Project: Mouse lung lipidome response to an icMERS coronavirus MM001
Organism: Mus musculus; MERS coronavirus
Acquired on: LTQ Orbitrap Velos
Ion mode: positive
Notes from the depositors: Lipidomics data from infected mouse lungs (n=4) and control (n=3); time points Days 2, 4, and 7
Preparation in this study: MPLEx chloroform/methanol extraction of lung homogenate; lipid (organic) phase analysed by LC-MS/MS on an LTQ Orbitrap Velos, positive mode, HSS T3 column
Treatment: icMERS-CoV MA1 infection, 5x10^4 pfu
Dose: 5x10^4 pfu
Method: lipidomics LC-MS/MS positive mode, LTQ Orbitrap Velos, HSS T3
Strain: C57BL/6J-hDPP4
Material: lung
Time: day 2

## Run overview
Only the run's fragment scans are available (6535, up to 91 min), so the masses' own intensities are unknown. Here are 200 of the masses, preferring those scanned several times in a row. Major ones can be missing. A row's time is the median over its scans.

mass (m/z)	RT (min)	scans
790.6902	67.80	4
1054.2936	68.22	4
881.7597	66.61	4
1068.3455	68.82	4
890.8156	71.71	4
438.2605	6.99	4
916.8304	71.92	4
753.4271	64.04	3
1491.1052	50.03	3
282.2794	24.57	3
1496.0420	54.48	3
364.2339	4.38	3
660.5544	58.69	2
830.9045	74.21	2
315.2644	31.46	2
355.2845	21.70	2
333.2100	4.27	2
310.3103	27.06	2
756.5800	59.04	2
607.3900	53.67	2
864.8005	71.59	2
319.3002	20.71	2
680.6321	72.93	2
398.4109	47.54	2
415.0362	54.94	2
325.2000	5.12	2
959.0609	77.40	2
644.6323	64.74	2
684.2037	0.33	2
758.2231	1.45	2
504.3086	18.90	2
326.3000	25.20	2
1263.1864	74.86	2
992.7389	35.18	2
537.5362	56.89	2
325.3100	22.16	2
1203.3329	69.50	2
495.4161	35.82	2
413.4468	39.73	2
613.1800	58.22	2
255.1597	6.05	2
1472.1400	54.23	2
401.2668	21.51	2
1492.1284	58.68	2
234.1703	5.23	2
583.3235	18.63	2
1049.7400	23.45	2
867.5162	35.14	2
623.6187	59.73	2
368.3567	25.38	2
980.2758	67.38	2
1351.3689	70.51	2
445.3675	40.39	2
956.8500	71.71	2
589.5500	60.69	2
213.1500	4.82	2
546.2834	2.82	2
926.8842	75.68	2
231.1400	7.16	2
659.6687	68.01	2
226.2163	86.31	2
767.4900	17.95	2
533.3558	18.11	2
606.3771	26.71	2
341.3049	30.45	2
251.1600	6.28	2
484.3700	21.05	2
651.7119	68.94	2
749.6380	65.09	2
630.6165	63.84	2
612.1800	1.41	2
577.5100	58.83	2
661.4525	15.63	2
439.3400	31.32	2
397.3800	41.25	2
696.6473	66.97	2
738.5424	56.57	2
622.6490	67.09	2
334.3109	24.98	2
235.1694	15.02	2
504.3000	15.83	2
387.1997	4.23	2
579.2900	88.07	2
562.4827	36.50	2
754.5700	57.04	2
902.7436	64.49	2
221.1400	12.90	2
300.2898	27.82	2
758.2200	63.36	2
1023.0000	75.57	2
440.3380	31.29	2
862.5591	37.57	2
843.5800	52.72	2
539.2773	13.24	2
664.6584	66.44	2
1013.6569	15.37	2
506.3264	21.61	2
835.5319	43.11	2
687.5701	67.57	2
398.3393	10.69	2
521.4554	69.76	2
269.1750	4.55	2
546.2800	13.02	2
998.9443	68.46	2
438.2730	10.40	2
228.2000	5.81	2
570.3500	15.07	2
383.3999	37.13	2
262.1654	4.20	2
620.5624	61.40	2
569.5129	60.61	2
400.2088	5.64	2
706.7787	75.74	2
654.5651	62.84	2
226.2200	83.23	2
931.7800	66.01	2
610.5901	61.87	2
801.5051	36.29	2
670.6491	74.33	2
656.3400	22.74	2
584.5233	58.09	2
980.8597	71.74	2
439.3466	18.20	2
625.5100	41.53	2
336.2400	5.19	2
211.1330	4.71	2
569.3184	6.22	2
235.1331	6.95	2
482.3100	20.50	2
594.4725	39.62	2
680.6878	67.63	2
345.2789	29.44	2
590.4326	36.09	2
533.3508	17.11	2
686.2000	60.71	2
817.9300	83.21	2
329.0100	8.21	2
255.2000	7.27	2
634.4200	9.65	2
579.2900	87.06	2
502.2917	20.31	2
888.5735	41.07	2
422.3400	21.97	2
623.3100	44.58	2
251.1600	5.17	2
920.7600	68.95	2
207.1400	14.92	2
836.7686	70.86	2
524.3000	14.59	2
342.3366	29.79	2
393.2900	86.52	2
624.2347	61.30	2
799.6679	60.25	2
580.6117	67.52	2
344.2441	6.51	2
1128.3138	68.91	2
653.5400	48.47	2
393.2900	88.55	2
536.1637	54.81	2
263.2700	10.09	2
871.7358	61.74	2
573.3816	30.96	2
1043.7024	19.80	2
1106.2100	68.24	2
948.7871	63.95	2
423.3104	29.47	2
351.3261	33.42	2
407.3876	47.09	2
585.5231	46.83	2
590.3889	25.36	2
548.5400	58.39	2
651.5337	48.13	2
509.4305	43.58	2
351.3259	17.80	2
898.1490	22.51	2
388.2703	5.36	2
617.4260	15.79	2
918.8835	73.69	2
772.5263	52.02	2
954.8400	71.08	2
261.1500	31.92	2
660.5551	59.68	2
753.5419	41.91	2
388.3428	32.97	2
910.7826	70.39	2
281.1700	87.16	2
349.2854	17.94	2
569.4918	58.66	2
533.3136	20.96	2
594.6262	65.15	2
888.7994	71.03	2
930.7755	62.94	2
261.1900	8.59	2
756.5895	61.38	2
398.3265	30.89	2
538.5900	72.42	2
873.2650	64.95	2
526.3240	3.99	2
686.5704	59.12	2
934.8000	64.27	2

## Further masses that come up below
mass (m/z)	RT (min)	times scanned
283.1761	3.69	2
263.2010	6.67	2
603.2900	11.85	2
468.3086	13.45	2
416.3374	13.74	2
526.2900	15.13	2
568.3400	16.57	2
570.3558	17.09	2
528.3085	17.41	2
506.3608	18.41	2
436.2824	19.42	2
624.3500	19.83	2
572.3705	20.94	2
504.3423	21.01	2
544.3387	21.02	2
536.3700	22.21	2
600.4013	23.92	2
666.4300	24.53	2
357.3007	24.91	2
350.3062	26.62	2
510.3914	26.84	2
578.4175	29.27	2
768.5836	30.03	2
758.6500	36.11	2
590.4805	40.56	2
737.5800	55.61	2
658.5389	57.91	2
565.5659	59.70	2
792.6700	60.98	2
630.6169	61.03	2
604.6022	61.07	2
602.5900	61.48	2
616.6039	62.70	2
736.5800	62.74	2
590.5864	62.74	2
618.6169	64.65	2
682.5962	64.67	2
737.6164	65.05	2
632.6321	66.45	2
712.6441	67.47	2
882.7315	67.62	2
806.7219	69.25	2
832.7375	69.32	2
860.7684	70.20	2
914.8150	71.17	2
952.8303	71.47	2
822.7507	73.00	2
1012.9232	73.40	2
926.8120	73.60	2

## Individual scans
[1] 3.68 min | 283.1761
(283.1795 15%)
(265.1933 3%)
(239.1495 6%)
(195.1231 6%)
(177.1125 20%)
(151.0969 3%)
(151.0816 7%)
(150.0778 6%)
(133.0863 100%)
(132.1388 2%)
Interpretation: Best structure, with high confidence: Hexaethylene glycol, OCCOCCOCCOCCOCCOCCO (C12H26O7, [M+H]+). (p = 0.95).
Fragment ions: 133.0863 C6H13O3+ (*CCOCCOCCO); 177.1125 C8H17O4+ (*CCOCCOCCOCCO); 195.1231 C8H19O5+ (*OCCOCCOCCOCCO); 239.1495 C10H23O6+ (C2H4O lost)
Possible structures for C12H26O7 [M+H]+ (probability): 0.95 Hexaethylene glycol, OCCOCCOCCOCCOCCOCCO; 0.05 not listed

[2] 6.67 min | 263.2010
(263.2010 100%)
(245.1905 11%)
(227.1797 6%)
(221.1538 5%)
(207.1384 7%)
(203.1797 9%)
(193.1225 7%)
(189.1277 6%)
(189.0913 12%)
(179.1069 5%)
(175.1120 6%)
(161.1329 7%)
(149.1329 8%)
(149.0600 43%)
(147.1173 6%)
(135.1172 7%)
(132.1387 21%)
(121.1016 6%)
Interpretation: A weak lead: FA 17:4, C17H26O2, [M+H]+. (p = 0.69).
Fragment ions: 121.1016 C9H13+; 135.1172 C10H15+; 147.1173 C11H15+; 149.0600 C9H9O2+; 149.1329 C11H17+; 161.1329 C12H17+; 175.1120 C12H15O+ (C5H12O lost); 179.1069 C11H15O2+ (C6H12 lost); 189.1277 C13H17O+ (C4H10O lost); 193.1225 C12H17O2+ (C5H10 lost); 203.1797 C15H23+ (C2H4O2 lost); 207.1384 C13H19O2+ (C4H8 lost); 221.1538 C14H21O2+ (C3H6 lost); 227.1797 C17H23+ (2 H2O lost); 245.1905 C17H25O+ (H2O lost); 263.2010 C17H27O2+ precursor

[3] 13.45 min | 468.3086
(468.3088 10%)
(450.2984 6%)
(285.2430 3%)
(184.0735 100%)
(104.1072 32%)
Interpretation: lysophosphatidylcholine; LPC 14:0; C22H46NO7P; [M+H]+.
Fragment ions: 104.1072 C5H14NO+; 184.0735 C5H15NO4P+; 450.2984 C22H45NO6P+ (H2O lost); 468.3088 C22H47NO7P+ precursor

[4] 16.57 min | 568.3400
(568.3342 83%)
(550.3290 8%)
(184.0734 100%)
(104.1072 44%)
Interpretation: Lipid: LPC 22:6 (C30H50NO7P, [M+H]+).
Fragment ions: 104.1072 C5H14NO+; 184.0734 C5H15NO4P+; 550.3290 C30H49NO6P+ (H2O lost); 568.3342 C30H51NO7P+ precursor

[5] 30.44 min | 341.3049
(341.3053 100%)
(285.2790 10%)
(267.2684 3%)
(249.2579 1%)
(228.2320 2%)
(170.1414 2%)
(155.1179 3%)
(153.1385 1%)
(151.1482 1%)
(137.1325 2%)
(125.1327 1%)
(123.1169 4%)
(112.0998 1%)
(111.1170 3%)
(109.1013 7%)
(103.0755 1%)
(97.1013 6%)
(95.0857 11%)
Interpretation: Probably MG 18:0, C21H42O4, as [M+H-H2O]+. (p = 0.82).
Fragment ions: 95.0857 C7H11+; 97.1013 C7H13+; 103.0755 C5H11O2+; 109.1013 C8H13+; 111.1170 C8H15+; 123.1169 C9H15+; 125.1327 C9H17+; 137.1325 C10H17+; 151.1482 C11H19+; 249.2579 C18H33+ (C3H8O3 lost); 267.2684 C18H35O+ (C3H6O2 lost); 285.2790 C18H37O2+ (C3H4O lost); 341.3053 C21H41O3+ precursor

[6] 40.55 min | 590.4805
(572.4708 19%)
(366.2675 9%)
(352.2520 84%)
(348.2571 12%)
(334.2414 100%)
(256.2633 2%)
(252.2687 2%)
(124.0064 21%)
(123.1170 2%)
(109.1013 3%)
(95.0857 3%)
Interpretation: Level 3: C33H67NO5S | [M+H]+ | C(CCCCCCC)CCCCCCCC(O)C(CS(=O)(=O)O)NC(=O)CCCCCCCCCCCCCC or isomer Chain, branch and double-bond positions are not determined.
Fragment ions: 95.0857 C7H11+; 109.1013 C8H13+; 123.1170 C9H15+; 124.0064 C2H6NO3S+; 252.2687 C17H34N+; 256.2633 C16H34NO+; 334.2414 C17H36NO3S+; 348.2571 C18H38NO3S+; 352.2520 C17H38NO4S+; 366.2675 C18H40NO4S+; 572.4708 C33H66NO4S+ (H2O lost)

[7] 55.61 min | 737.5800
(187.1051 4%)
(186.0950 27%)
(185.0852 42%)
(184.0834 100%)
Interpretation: A weak lead: PE 34:0, C39H78NO8P, [M+NH4]+. (p = 0.54)

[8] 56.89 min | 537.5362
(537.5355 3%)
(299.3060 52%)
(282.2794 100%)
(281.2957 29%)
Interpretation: Likely N-[2-(hexadecanoylamino)ethyl]hexadecanamide, CCCCCCCCCCCCCCCC(=O)NCCNC(=O)CCCCCCCCCCCCCCC or a close isomer (C34H68N2O2, [M+H]+). (p = 0.73).
Fragment ions: 281.2957 C18H37N2+; 282.2794 C18H36NO+; 299.3060 C18H39N2O+; 537.5355 C34H69N2O2+ precursor

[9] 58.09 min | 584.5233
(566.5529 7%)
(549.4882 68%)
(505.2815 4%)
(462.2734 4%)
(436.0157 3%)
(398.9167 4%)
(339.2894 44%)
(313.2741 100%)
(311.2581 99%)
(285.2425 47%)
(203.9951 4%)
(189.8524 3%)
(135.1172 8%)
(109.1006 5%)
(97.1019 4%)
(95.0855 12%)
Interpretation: Level 3: DG 32:1 | C35H66O5 | [M+NH4]+.
Fragment ions: 95.0855 C7H11+; 97.1019 C7H13+; 109.1006 C8H13+; 135.1172 C10H15+; 285.2425 C17H33O3+; 311.2581 C19H35O3+; 313.2741 C19H37O3+; 339.2894 C21H39O3+; 549.4882 C35H65O4+ (H2O + NH3 lost)

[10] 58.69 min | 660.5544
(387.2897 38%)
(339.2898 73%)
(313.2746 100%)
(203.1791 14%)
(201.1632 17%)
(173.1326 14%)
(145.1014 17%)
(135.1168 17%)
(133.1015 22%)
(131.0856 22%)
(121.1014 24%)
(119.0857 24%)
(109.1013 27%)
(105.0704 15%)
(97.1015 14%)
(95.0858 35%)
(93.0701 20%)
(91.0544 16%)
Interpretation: [M+NH4]+ of DG 38:5, C41H70O5 (rule-based lipid annotation).
Fragment ions: 91.0544 C7H7+; 93.0701 C7H9+; 95.0858 C7H11+; 97.1015 C7H13+; 105.0704 C8H9+; 109.1013 C8H13+; 119.0857 C9H11+; 121.1014 C9H13+; 131.0856 C10H11+; 133.1015 C10H13+; 135.1168 C10H15+; 145.1014 C11H13+; 173.1326 C13H17+; 201.1632 C15H21+; 203.1791 C15H23+; 313.2746 C19H37O3+; 339.2898 C21H39O3+; 387.2897 C25H39O3+

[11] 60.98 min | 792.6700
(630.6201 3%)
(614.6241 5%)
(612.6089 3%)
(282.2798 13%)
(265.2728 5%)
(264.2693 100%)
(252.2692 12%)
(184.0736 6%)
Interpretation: Probably HexCer 42:2;O2, C48H91NO8, as [M+H-H2O]+. (p = 0.82).
Fragment ions: 252.2692 C17H34N+; 264.2693 C18H34N+; 282.2798 C18H36NO+; 614.6241 C42H80NO+

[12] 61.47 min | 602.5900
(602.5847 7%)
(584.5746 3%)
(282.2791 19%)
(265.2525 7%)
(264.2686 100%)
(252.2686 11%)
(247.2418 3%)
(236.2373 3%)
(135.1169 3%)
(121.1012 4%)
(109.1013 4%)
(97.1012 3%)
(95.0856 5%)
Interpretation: A weak lead: Cer 40:2;O2, C40H77NO3, [M+H-H2O]+. (p = 0.67).
Fragment ions: 95.0856 C7H11+; 252.2686 C17H34N+; 264.2686 C18H34N+; 265.2525 C18H33O+; 282.2791 C18H36NO+; 602.5847 C40H76NO2+ precursor

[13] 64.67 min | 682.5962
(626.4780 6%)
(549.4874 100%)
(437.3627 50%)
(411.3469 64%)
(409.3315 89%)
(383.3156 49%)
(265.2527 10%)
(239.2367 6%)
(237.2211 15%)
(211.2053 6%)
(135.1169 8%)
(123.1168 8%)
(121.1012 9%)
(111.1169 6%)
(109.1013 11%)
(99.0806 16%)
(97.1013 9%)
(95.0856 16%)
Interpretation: triacylglycerol; TG 38:1; C41H76O6; [M+NH4]+.
Fragment ions: 95.0856 C7H11+; 97.1013 C7H13+; 99.0806 C6H11O+; 109.1013 C8H13+; 111.1169 C8H15+; 121.1012 C9H13+; 123.1168 C9H15+; 135.1169 C10H15+; 211.2053 C14H27O+; 237.2211 C16H29O+; 239.2367 C16H31O+; 265.2527 C18H33O+; 383.3156 C23H43O4+; 409.3315 C25H45O4+; 411.3469 C25H47O4+; 437.3627 C27H49O4+; 549.4874 C35H65O4+

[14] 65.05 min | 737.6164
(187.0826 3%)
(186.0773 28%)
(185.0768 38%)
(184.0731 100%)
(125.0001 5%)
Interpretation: A weak lead: PC O-32:0, C40H82NO7P, [M+NH4]+. (p = 0.61).
Fragment ions: 125.0001 C2H6O4P+; 184.0731 C5H15NO4P+

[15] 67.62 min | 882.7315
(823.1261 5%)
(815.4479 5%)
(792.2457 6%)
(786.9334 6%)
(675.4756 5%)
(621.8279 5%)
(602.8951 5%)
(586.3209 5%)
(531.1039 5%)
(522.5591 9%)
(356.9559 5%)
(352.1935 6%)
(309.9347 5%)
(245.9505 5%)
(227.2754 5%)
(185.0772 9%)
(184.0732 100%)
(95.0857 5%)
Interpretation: [M+H]+ of PC O-44:3, C52H100NO7P (rule-based lipid annotation).
Fragment ions: 95.0857 C7H11+; 184.0732 C5H15NO4P+; 227.2754 C16H35+; 522.5591 C35H72NO+

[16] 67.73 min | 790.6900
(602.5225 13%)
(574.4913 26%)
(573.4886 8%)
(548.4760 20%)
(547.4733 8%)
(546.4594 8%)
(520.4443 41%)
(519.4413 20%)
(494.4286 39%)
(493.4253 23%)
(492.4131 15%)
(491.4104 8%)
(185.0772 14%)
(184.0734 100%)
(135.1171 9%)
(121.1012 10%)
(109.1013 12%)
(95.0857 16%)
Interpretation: triacylglycerol; TG 46:3; C49H88O6; [M+NH4]+.
Fragment ions: 95.0857 C7H11+; 109.1013 C8H13+; 121.1012 C9H13+; 135.1171 C10H15+; 491.4104 C31H55O4+; 493.4253 C31H57O4+; 519.4413 C33H59O4+; 547.4733 C35H63O4+; 573.4886 C37H65O4+

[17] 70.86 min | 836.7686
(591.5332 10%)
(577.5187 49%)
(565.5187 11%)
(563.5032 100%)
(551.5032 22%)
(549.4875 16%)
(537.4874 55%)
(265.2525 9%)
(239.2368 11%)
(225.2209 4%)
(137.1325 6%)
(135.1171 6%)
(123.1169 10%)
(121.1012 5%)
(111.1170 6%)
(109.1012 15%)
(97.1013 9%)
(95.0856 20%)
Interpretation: triacylglycerol; TG 49:1; C52H98O6; [M+NH4]+. Only the total of carbons and double bonds is known.
Fragment ions: 95.0856 C7H11+; 97.1013 C7H13+; 109.1012 C8H13+; 111.1170 C8H15+; 121.1012 C9H13+; 123.1169 C9H15+; 135.1171 C10H15+; 137.1325 C10H17+; 225.2209 C15H29O+; 239.2368 C16H31O+; 265.2525 C18H33O+; 537.4874 C34H65O4+; 549.4875 C35H65O4+; 551.5032 C35H67O4+; 563.5032 C36H67O4+; 565.5187 C36H69O4+; 577.5187 C37H69O4+; 591.5332 C38H71O4+

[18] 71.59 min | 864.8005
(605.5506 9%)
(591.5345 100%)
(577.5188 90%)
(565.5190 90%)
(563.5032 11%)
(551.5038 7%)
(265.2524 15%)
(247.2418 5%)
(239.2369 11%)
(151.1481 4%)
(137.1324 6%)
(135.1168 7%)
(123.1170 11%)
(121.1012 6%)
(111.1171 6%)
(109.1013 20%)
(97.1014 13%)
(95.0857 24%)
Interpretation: Level 3: TG 51:1 | C54H102O6 | [M+NH4]+.
Fragment ions: 95.0857 C7H11+; 97.1014 C7H13+; 109.1013 C8H13+; 111.1171 C8H15+; 121.1012 C9H13+; 123.1170 C9H15+; 135.1168 C10H15+; 137.1324 C10H17+; 239.2369 C16H31O+; 247.2418 C18H31+; 265.2524 C18H33O+; 551.5038 C35H67O4+; 563.5032 C36H67O4+; 565.5190 C36H69O4+; 577.5188 C37H69O4+; 591.5345 C38H71O4+; 605.5506 C39H73O4+

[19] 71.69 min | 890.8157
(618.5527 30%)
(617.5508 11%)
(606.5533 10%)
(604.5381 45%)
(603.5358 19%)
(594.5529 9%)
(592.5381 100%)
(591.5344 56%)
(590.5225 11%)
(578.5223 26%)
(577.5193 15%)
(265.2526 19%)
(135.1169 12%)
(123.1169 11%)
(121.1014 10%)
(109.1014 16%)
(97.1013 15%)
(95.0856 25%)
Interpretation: Level 3: TG 53:2 | C56H104O6 | [M+NH4]+.
Fragment ions: 95.0856 C7H11+; 97.1013 C7H13+; 109.1014 C8H13+; 121.1014 C9H13+; 123.1169 C9H15+; 135.1169 C10H15+; 265.2526 C18H33O+; 577.5193 C37H69O4+; 591.5344 C38H71O4+; 603.5358 C39H71O4+; 617.5508 C40H73O4+

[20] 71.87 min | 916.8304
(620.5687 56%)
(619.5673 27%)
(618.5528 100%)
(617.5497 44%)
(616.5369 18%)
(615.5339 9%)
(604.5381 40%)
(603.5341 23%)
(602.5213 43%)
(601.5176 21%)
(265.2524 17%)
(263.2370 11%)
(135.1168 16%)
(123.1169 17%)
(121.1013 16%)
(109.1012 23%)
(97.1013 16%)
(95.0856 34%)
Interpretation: [M+NH4]+ of TG 55:3, C58H106O6 (rule-based lipid annotation).
Fragment ions: 95.0856 C7H11+; 97.1013 C7H13+; 109.1012 C8H13+; 121.1013 C9H13+; 123.1169 C9H15+; 135.1168 C10H15+; 263.2370 C18H31O+; 265.2524 C18H33O+; 601.5176 C39H69O4+; 603.5341 C39H71O4+; 615.5339 C40H71O4+; 617.5497 C40H73O4+; 619.5673 C40H75O4+

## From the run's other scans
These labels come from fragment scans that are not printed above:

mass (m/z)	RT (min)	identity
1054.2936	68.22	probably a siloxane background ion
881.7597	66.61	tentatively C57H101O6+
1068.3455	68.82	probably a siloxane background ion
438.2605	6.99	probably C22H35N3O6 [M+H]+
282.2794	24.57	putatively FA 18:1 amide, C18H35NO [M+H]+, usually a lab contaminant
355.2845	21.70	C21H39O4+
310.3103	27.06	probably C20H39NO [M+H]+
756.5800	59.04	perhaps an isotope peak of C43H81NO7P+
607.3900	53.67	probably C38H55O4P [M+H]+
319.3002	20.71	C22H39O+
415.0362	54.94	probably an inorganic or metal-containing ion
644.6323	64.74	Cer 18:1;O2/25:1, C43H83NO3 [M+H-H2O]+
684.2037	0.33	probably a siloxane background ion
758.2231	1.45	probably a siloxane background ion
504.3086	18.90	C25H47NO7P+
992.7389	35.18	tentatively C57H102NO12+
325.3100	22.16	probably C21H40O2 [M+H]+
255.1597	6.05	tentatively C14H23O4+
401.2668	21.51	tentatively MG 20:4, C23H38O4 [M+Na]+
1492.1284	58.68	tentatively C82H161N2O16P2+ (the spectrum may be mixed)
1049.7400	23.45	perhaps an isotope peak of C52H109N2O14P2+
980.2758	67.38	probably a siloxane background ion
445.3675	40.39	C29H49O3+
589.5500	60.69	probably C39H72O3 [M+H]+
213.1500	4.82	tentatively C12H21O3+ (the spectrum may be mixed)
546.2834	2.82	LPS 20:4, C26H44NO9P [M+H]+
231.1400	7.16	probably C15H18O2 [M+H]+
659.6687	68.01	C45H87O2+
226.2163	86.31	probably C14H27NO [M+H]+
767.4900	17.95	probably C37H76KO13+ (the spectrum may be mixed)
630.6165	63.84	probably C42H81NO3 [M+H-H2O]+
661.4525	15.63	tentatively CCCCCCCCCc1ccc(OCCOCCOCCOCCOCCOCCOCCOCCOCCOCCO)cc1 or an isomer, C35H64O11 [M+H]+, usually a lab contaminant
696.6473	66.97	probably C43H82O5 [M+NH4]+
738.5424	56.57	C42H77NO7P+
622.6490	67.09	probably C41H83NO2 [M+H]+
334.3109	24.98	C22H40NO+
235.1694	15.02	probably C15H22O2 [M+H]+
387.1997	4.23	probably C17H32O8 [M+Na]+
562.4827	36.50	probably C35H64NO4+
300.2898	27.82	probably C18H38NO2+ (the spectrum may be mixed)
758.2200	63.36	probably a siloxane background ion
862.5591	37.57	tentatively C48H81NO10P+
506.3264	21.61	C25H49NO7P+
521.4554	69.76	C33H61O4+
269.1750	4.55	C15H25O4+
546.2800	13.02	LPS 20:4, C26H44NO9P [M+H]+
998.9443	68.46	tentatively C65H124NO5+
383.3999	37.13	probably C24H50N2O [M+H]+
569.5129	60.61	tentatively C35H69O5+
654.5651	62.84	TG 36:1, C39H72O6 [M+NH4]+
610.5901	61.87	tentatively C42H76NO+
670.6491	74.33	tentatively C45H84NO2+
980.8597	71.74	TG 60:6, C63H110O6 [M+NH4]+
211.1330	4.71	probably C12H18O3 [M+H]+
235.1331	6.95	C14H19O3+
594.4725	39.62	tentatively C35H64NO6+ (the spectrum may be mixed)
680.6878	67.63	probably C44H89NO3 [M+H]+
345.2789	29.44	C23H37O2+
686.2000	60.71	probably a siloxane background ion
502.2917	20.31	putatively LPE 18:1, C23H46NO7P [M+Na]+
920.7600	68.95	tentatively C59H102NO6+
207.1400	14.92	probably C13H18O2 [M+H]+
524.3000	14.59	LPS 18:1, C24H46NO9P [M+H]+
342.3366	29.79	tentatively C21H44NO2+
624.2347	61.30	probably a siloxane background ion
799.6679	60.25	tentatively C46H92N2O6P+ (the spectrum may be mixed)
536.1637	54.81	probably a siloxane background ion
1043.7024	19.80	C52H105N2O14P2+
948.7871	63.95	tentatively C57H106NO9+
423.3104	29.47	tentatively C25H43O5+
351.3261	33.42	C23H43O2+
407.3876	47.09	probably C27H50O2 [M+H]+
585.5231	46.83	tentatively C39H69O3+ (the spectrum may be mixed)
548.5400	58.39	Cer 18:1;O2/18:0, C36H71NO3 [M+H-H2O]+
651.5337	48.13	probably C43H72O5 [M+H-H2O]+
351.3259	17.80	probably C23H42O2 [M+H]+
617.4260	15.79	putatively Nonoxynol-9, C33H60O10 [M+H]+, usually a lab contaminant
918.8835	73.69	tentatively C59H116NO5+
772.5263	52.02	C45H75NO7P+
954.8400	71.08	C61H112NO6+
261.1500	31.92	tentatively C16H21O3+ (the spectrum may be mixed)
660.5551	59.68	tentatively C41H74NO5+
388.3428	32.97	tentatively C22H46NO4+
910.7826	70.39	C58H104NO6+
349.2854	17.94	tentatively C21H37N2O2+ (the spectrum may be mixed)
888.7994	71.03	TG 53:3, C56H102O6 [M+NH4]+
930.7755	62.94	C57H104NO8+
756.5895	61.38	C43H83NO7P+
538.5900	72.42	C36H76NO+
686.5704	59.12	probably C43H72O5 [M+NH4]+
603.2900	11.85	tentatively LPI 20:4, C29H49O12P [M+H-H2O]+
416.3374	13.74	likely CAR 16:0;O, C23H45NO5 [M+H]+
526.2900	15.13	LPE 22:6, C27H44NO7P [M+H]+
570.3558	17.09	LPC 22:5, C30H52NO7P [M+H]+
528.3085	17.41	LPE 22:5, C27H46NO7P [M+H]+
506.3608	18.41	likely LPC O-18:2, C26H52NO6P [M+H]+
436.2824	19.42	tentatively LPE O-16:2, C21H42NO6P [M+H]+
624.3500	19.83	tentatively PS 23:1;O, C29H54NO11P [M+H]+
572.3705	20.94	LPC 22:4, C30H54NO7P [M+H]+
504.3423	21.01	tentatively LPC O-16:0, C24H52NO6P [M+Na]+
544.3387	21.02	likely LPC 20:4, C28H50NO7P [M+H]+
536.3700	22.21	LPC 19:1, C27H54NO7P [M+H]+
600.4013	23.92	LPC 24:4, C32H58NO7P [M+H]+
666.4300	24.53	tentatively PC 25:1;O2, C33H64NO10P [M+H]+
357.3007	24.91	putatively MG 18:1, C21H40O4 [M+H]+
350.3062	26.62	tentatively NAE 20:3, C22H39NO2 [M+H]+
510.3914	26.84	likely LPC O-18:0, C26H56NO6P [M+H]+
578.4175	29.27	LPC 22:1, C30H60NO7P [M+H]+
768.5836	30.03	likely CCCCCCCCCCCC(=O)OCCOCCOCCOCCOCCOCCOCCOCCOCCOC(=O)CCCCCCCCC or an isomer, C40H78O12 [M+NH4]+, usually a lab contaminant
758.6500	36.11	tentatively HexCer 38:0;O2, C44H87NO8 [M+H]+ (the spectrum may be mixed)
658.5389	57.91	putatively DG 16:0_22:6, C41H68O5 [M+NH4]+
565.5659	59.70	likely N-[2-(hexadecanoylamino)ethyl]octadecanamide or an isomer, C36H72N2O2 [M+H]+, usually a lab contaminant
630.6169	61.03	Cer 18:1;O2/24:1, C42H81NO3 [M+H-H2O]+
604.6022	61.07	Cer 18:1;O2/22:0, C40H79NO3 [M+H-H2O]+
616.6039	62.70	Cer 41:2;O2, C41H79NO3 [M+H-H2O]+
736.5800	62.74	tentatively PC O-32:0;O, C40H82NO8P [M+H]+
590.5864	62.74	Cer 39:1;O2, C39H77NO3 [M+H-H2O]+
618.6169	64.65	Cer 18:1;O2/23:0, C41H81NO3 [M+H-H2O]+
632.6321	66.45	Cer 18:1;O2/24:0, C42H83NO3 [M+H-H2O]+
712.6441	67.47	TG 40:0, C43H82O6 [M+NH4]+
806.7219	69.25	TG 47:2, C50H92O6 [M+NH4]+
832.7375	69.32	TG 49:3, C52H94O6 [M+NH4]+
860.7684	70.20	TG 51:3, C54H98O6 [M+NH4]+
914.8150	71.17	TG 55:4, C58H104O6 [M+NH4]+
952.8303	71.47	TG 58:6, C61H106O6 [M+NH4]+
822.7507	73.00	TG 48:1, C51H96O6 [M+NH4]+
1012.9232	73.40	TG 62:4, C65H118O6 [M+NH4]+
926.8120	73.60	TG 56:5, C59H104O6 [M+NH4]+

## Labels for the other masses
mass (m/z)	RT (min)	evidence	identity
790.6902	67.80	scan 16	TG 46:3, C49H88O6 [M+NH4]+
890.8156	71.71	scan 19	TG 53:2, C56H104O6 [M+NH4]+
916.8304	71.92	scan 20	TG 55:3, C58H106O6 [M+NH4]+
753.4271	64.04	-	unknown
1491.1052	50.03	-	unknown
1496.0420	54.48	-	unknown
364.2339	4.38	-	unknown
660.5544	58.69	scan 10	DG 38:5, C41H70O5 [M+NH4]+
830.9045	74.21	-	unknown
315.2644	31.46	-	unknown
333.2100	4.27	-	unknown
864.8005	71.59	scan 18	TG 51:1, C54H102O6 [M+NH4]+
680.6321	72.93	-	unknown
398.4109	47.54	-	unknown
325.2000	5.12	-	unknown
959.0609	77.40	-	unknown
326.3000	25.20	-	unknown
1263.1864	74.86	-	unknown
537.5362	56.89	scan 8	likely N-[2-(hexadecanoylamino)ethyl]hexadecanamide or an isomer, C34H68N2O2 [M+H]+, usually a lab contaminant
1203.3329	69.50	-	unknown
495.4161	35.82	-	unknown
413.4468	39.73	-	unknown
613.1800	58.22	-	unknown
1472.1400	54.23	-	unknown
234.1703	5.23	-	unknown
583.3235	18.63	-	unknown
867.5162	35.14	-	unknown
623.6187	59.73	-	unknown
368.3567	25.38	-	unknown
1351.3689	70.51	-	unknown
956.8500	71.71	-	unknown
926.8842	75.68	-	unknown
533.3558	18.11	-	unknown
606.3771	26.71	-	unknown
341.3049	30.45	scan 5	likely MG 18:0, C21H42O4 [M+H-H2O]+
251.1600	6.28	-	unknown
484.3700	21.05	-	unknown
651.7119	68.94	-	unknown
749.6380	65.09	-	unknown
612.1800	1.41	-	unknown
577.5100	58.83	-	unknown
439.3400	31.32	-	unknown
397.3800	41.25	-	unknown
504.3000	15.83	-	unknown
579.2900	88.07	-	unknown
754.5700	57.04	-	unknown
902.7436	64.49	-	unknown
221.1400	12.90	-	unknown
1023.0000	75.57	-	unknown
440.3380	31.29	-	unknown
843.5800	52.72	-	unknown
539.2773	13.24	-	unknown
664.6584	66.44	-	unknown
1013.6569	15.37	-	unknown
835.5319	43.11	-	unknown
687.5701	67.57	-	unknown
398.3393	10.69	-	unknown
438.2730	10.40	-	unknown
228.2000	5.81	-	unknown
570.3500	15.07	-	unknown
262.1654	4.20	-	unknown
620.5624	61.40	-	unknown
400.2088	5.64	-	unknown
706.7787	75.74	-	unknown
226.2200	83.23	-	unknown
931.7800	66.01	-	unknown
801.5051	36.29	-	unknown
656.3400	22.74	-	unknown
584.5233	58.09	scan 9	DG 32:1, C35H66O5 [M+NH4]+
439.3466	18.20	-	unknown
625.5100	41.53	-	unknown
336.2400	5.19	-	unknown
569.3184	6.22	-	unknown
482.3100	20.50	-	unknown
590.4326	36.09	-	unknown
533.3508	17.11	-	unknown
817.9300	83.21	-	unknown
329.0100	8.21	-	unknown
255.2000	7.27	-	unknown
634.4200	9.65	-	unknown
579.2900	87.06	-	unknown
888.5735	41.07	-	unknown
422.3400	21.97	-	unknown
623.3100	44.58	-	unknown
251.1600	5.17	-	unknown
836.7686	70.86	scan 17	TG 49:1, C52H98O6 [M+NH4]+
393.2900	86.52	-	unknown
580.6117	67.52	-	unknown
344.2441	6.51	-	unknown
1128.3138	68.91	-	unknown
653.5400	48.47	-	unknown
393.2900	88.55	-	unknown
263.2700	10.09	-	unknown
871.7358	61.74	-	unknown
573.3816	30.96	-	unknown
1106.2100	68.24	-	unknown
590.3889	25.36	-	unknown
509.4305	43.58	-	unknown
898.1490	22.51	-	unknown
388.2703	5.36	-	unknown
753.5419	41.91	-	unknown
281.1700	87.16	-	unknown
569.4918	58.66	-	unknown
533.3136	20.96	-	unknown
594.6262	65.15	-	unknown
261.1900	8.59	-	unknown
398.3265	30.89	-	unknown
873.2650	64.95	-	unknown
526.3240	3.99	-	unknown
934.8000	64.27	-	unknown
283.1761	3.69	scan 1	Hexaethylene glycol, C12H26O7 [M+H]+, usually a lab contaminant
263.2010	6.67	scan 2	tentatively FA 17:4, C17H26O2 [M+H]+
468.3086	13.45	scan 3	LPC 14:0, C22H46NO7P [M+H]+
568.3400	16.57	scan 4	LPC 22:6, C30H50NO7P [M+H]+
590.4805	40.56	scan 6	tentatively CCCCCCCCCCCCCCCC(O)C(CS(=O)(=O)O)NC(=O)CCCCCCCCCCCCCC or an isomer, C33H67NO5S [M+H]+
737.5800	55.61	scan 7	tentatively PE 34:0, C39H78NO8P [M+NH4]+
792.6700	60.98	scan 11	likely HexCer 42:2;O2, C48H91NO8 [M+H-H2O]+
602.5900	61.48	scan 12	tentatively Cer 40:2;O2, C40H77NO3 [M+H-H2O]+
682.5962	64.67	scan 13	TG 38:1, C41H76O6 [M+NH4]+
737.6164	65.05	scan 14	tentatively PC O-32:0, C40H82NO7P [M+NH4]+
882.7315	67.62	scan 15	PC O-44:3, C52H100NO7P [M+H]+

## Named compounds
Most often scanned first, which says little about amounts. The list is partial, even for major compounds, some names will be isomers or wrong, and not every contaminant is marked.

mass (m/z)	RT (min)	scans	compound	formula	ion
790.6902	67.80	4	TG 46:3	C49H88O6	[M+NH4]+
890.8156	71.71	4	TG 53:2	C56H104O6	[M+NH4]+
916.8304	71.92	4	TG 55:3	C58H106O6	[M+NH4]+
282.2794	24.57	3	putatively FA 18:1 amide, usually a lab contaminant	C18H35NO	[M+H]+
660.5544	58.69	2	DG 38:5	C41H70O5	[M+NH4]+
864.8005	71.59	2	TG 51:1	C54H102O6	[M+NH4]+
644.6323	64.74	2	Cer 18:1;O2/25:1	C43H83NO3	[M+H-H2O]+
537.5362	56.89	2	likely N-[2-(hexadecanoylamino)ethyl]hexadecanamide or an isomer, usually a lab contaminant	C34H68N2O2	[M+H]+
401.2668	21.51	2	tentatively MG 20:4	C23H38O4	[M+Na]+
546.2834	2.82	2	LPS 20:4	C26H44NO9P	[M+H]+
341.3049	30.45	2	likely MG 18:0	C21H42O4	[M+H-H2O]+
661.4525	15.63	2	tentatively CCCCCCCCCc1ccc(OCCOCCOCCOCCOCCOCCOCCOCCOCCOCCO)cc1 or an isomer, usually a lab contaminant	C35H64O11	[M+H]+
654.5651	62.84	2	TG 36:1	C39H72O6	[M+NH4]+
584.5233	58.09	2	DG 32:1	C35H66O5	[M+NH4]+
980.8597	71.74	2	TG 60:6	C63H110O6	[M+NH4]+
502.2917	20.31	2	putatively LPE 18:1	C23H46NO7P	[M+Na]+
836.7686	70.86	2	TG 49:1	C52H98O6	[M+NH4]+
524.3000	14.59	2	LPS 18:1	C24H46NO9P	[M+H]+
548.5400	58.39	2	Cer 18:1;O2/18:0	C36H71NO3	[M+H-H2O]+
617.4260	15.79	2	putatively Nonoxynol-9, usually a lab contaminant	C33H60O10	[M+H]+
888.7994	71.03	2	TG 53:3	C56H102O6	[M+NH4]+
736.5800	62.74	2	tentatively PC O-32:0;O	C40H82NO8P	[M+H]+
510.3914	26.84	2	likely LPC O-18:0	C26H56NO6P	[M+H]+
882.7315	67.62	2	PC O-44:3	C52H100NO7P	[M+H]+
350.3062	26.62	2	tentatively NAE 20:3	C22H39NO2	[M+H]+
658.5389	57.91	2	putatively DG 16:0_22:6	C41H68O5	[M+NH4]+
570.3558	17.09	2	LPC 22:5	C30H52NO7P	[M+H]+
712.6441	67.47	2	TG 40:0	C43H82O6	[M+NH4]+
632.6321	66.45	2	Cer 18:1;O2/24:0	C42H83NO3	[M+H-H2O]+
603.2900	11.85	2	tentatively LPI 20:4	C29H49O12P	[M+H-H2O]+
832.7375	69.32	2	TG 49:3	C52H94O6	[M+NH4]+
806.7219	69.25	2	TG 47:2	C50H92O6	[M+NH4]+
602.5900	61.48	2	tentatively Cer 40:2;O2	C40H77NO3	[M+H-H2O]+
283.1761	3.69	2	Hexaethylene glycol, usually a lab contaminant	C12H26O7	[M+H]+
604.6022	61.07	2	Cer 18:1;O2/22:0	C40H79NO3	[M+H-H2O]+
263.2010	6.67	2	tentatively FA 17:4	C17H26O2	[M+H]+
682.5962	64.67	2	TG 38:1	C41H76O6	[M+NH4]+
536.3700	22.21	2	LPC 19:1	C27H54NO7P	[M+H]+
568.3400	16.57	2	LPC 22:6	C30H50NO7P	[M+H]+
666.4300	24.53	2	tentatively PC 25:1;O2	C33H64NO10P	[M+H]+
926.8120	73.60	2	TG 56:5	C59H104O6	[M+NH4]+
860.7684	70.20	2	TG 51:3	C54H98O6	[M+NH4]+
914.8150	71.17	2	TG 55:4	C58H104O6	[M+NH4]+
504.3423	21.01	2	tentatively LPC O-16:0	C24H52NO6P	[M+Na]+
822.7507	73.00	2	TG 48:1	C51H96O6	[M+NH4]+
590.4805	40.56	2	tentatively CCCCCCCCCCCCCCCC(O)C(CS(=O)(=O)O)NC(=O)CCCCCCCCCCCCCC or an isomer	C33H67NO5S	[M+H]+
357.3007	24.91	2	putatively MG 18:1	C21H40O4	[M+H]+
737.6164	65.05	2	tentatively PC O-32:0	C40H82NO7P	[M+NH4]+
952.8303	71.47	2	TG 58:6	C61H106O6	[M+NH4]+
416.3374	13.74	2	likely CAR 16:0;O	C23H45NO5	[M+H]+
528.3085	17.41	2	LPE 22:5	C27H46NO7P	[M+H]+
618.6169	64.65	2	Cer 18:1;O2/23:0	C41H81NO3	[M+H-H2O]+
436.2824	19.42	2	tentatively LPE O-16:2	C21H42NO6P	[M+H]+
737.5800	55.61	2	tentatively PE 34:0	C39H78NO8P	[M+NH4]+
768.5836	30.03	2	likely CCCCCCCCCCCC(=O)OCCOCCOCCOCCOCCOCCOCCOCCOCCOC(=O)CCCCCCCCC or an isomer, usually a lab contaminant	C40H78O12	[M+NH4]+
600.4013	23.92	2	LPC 24:4	C32H58NO7P	[M+H]+
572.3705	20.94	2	LPC 22:4	C30H54NO7P	[M+H]+
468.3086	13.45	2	LPC 14:0	C22H46NO7P	[M+H]+
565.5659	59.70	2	likely N-[2-(hexadecanoylamino)ethyl]octadecanamide or an isomer, usually a lab contaminant	C36H72N2O2	[M+H]+
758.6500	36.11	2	tentatively HexCer 38:0;O2 (the spectrum may be mixed)	C44H87NO8	[M+H]+
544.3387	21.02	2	likely LPC 20:4	C28H50NO7P	[M+H]+
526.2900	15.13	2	LPE 22:6	C27H44NO7P	[M+H]+
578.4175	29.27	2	LPC 22:1	C30H60NO7P	[M+H]+
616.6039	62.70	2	Cer 41:2;O2	C41H79NO3	[M+H-H2O]+
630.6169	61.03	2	Cer 18:1;O2/24:1	C42H81NO3	[M+H-H2O]+
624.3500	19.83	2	tentatively PS 23:1;O	C29H54NO11P	[M+H]+
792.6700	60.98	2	likely HexCer 42:2;O2	C48H91NO8	[M+H-H2O]+
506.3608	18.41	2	likely LPC O-18:2	C26H52NO6P	[M+H]+
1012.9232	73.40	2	TG 62:4	C65H118O6	[M+NH4]+
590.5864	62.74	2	Cer 39:1;O2	C39H77NO3	[M+H-H2O]+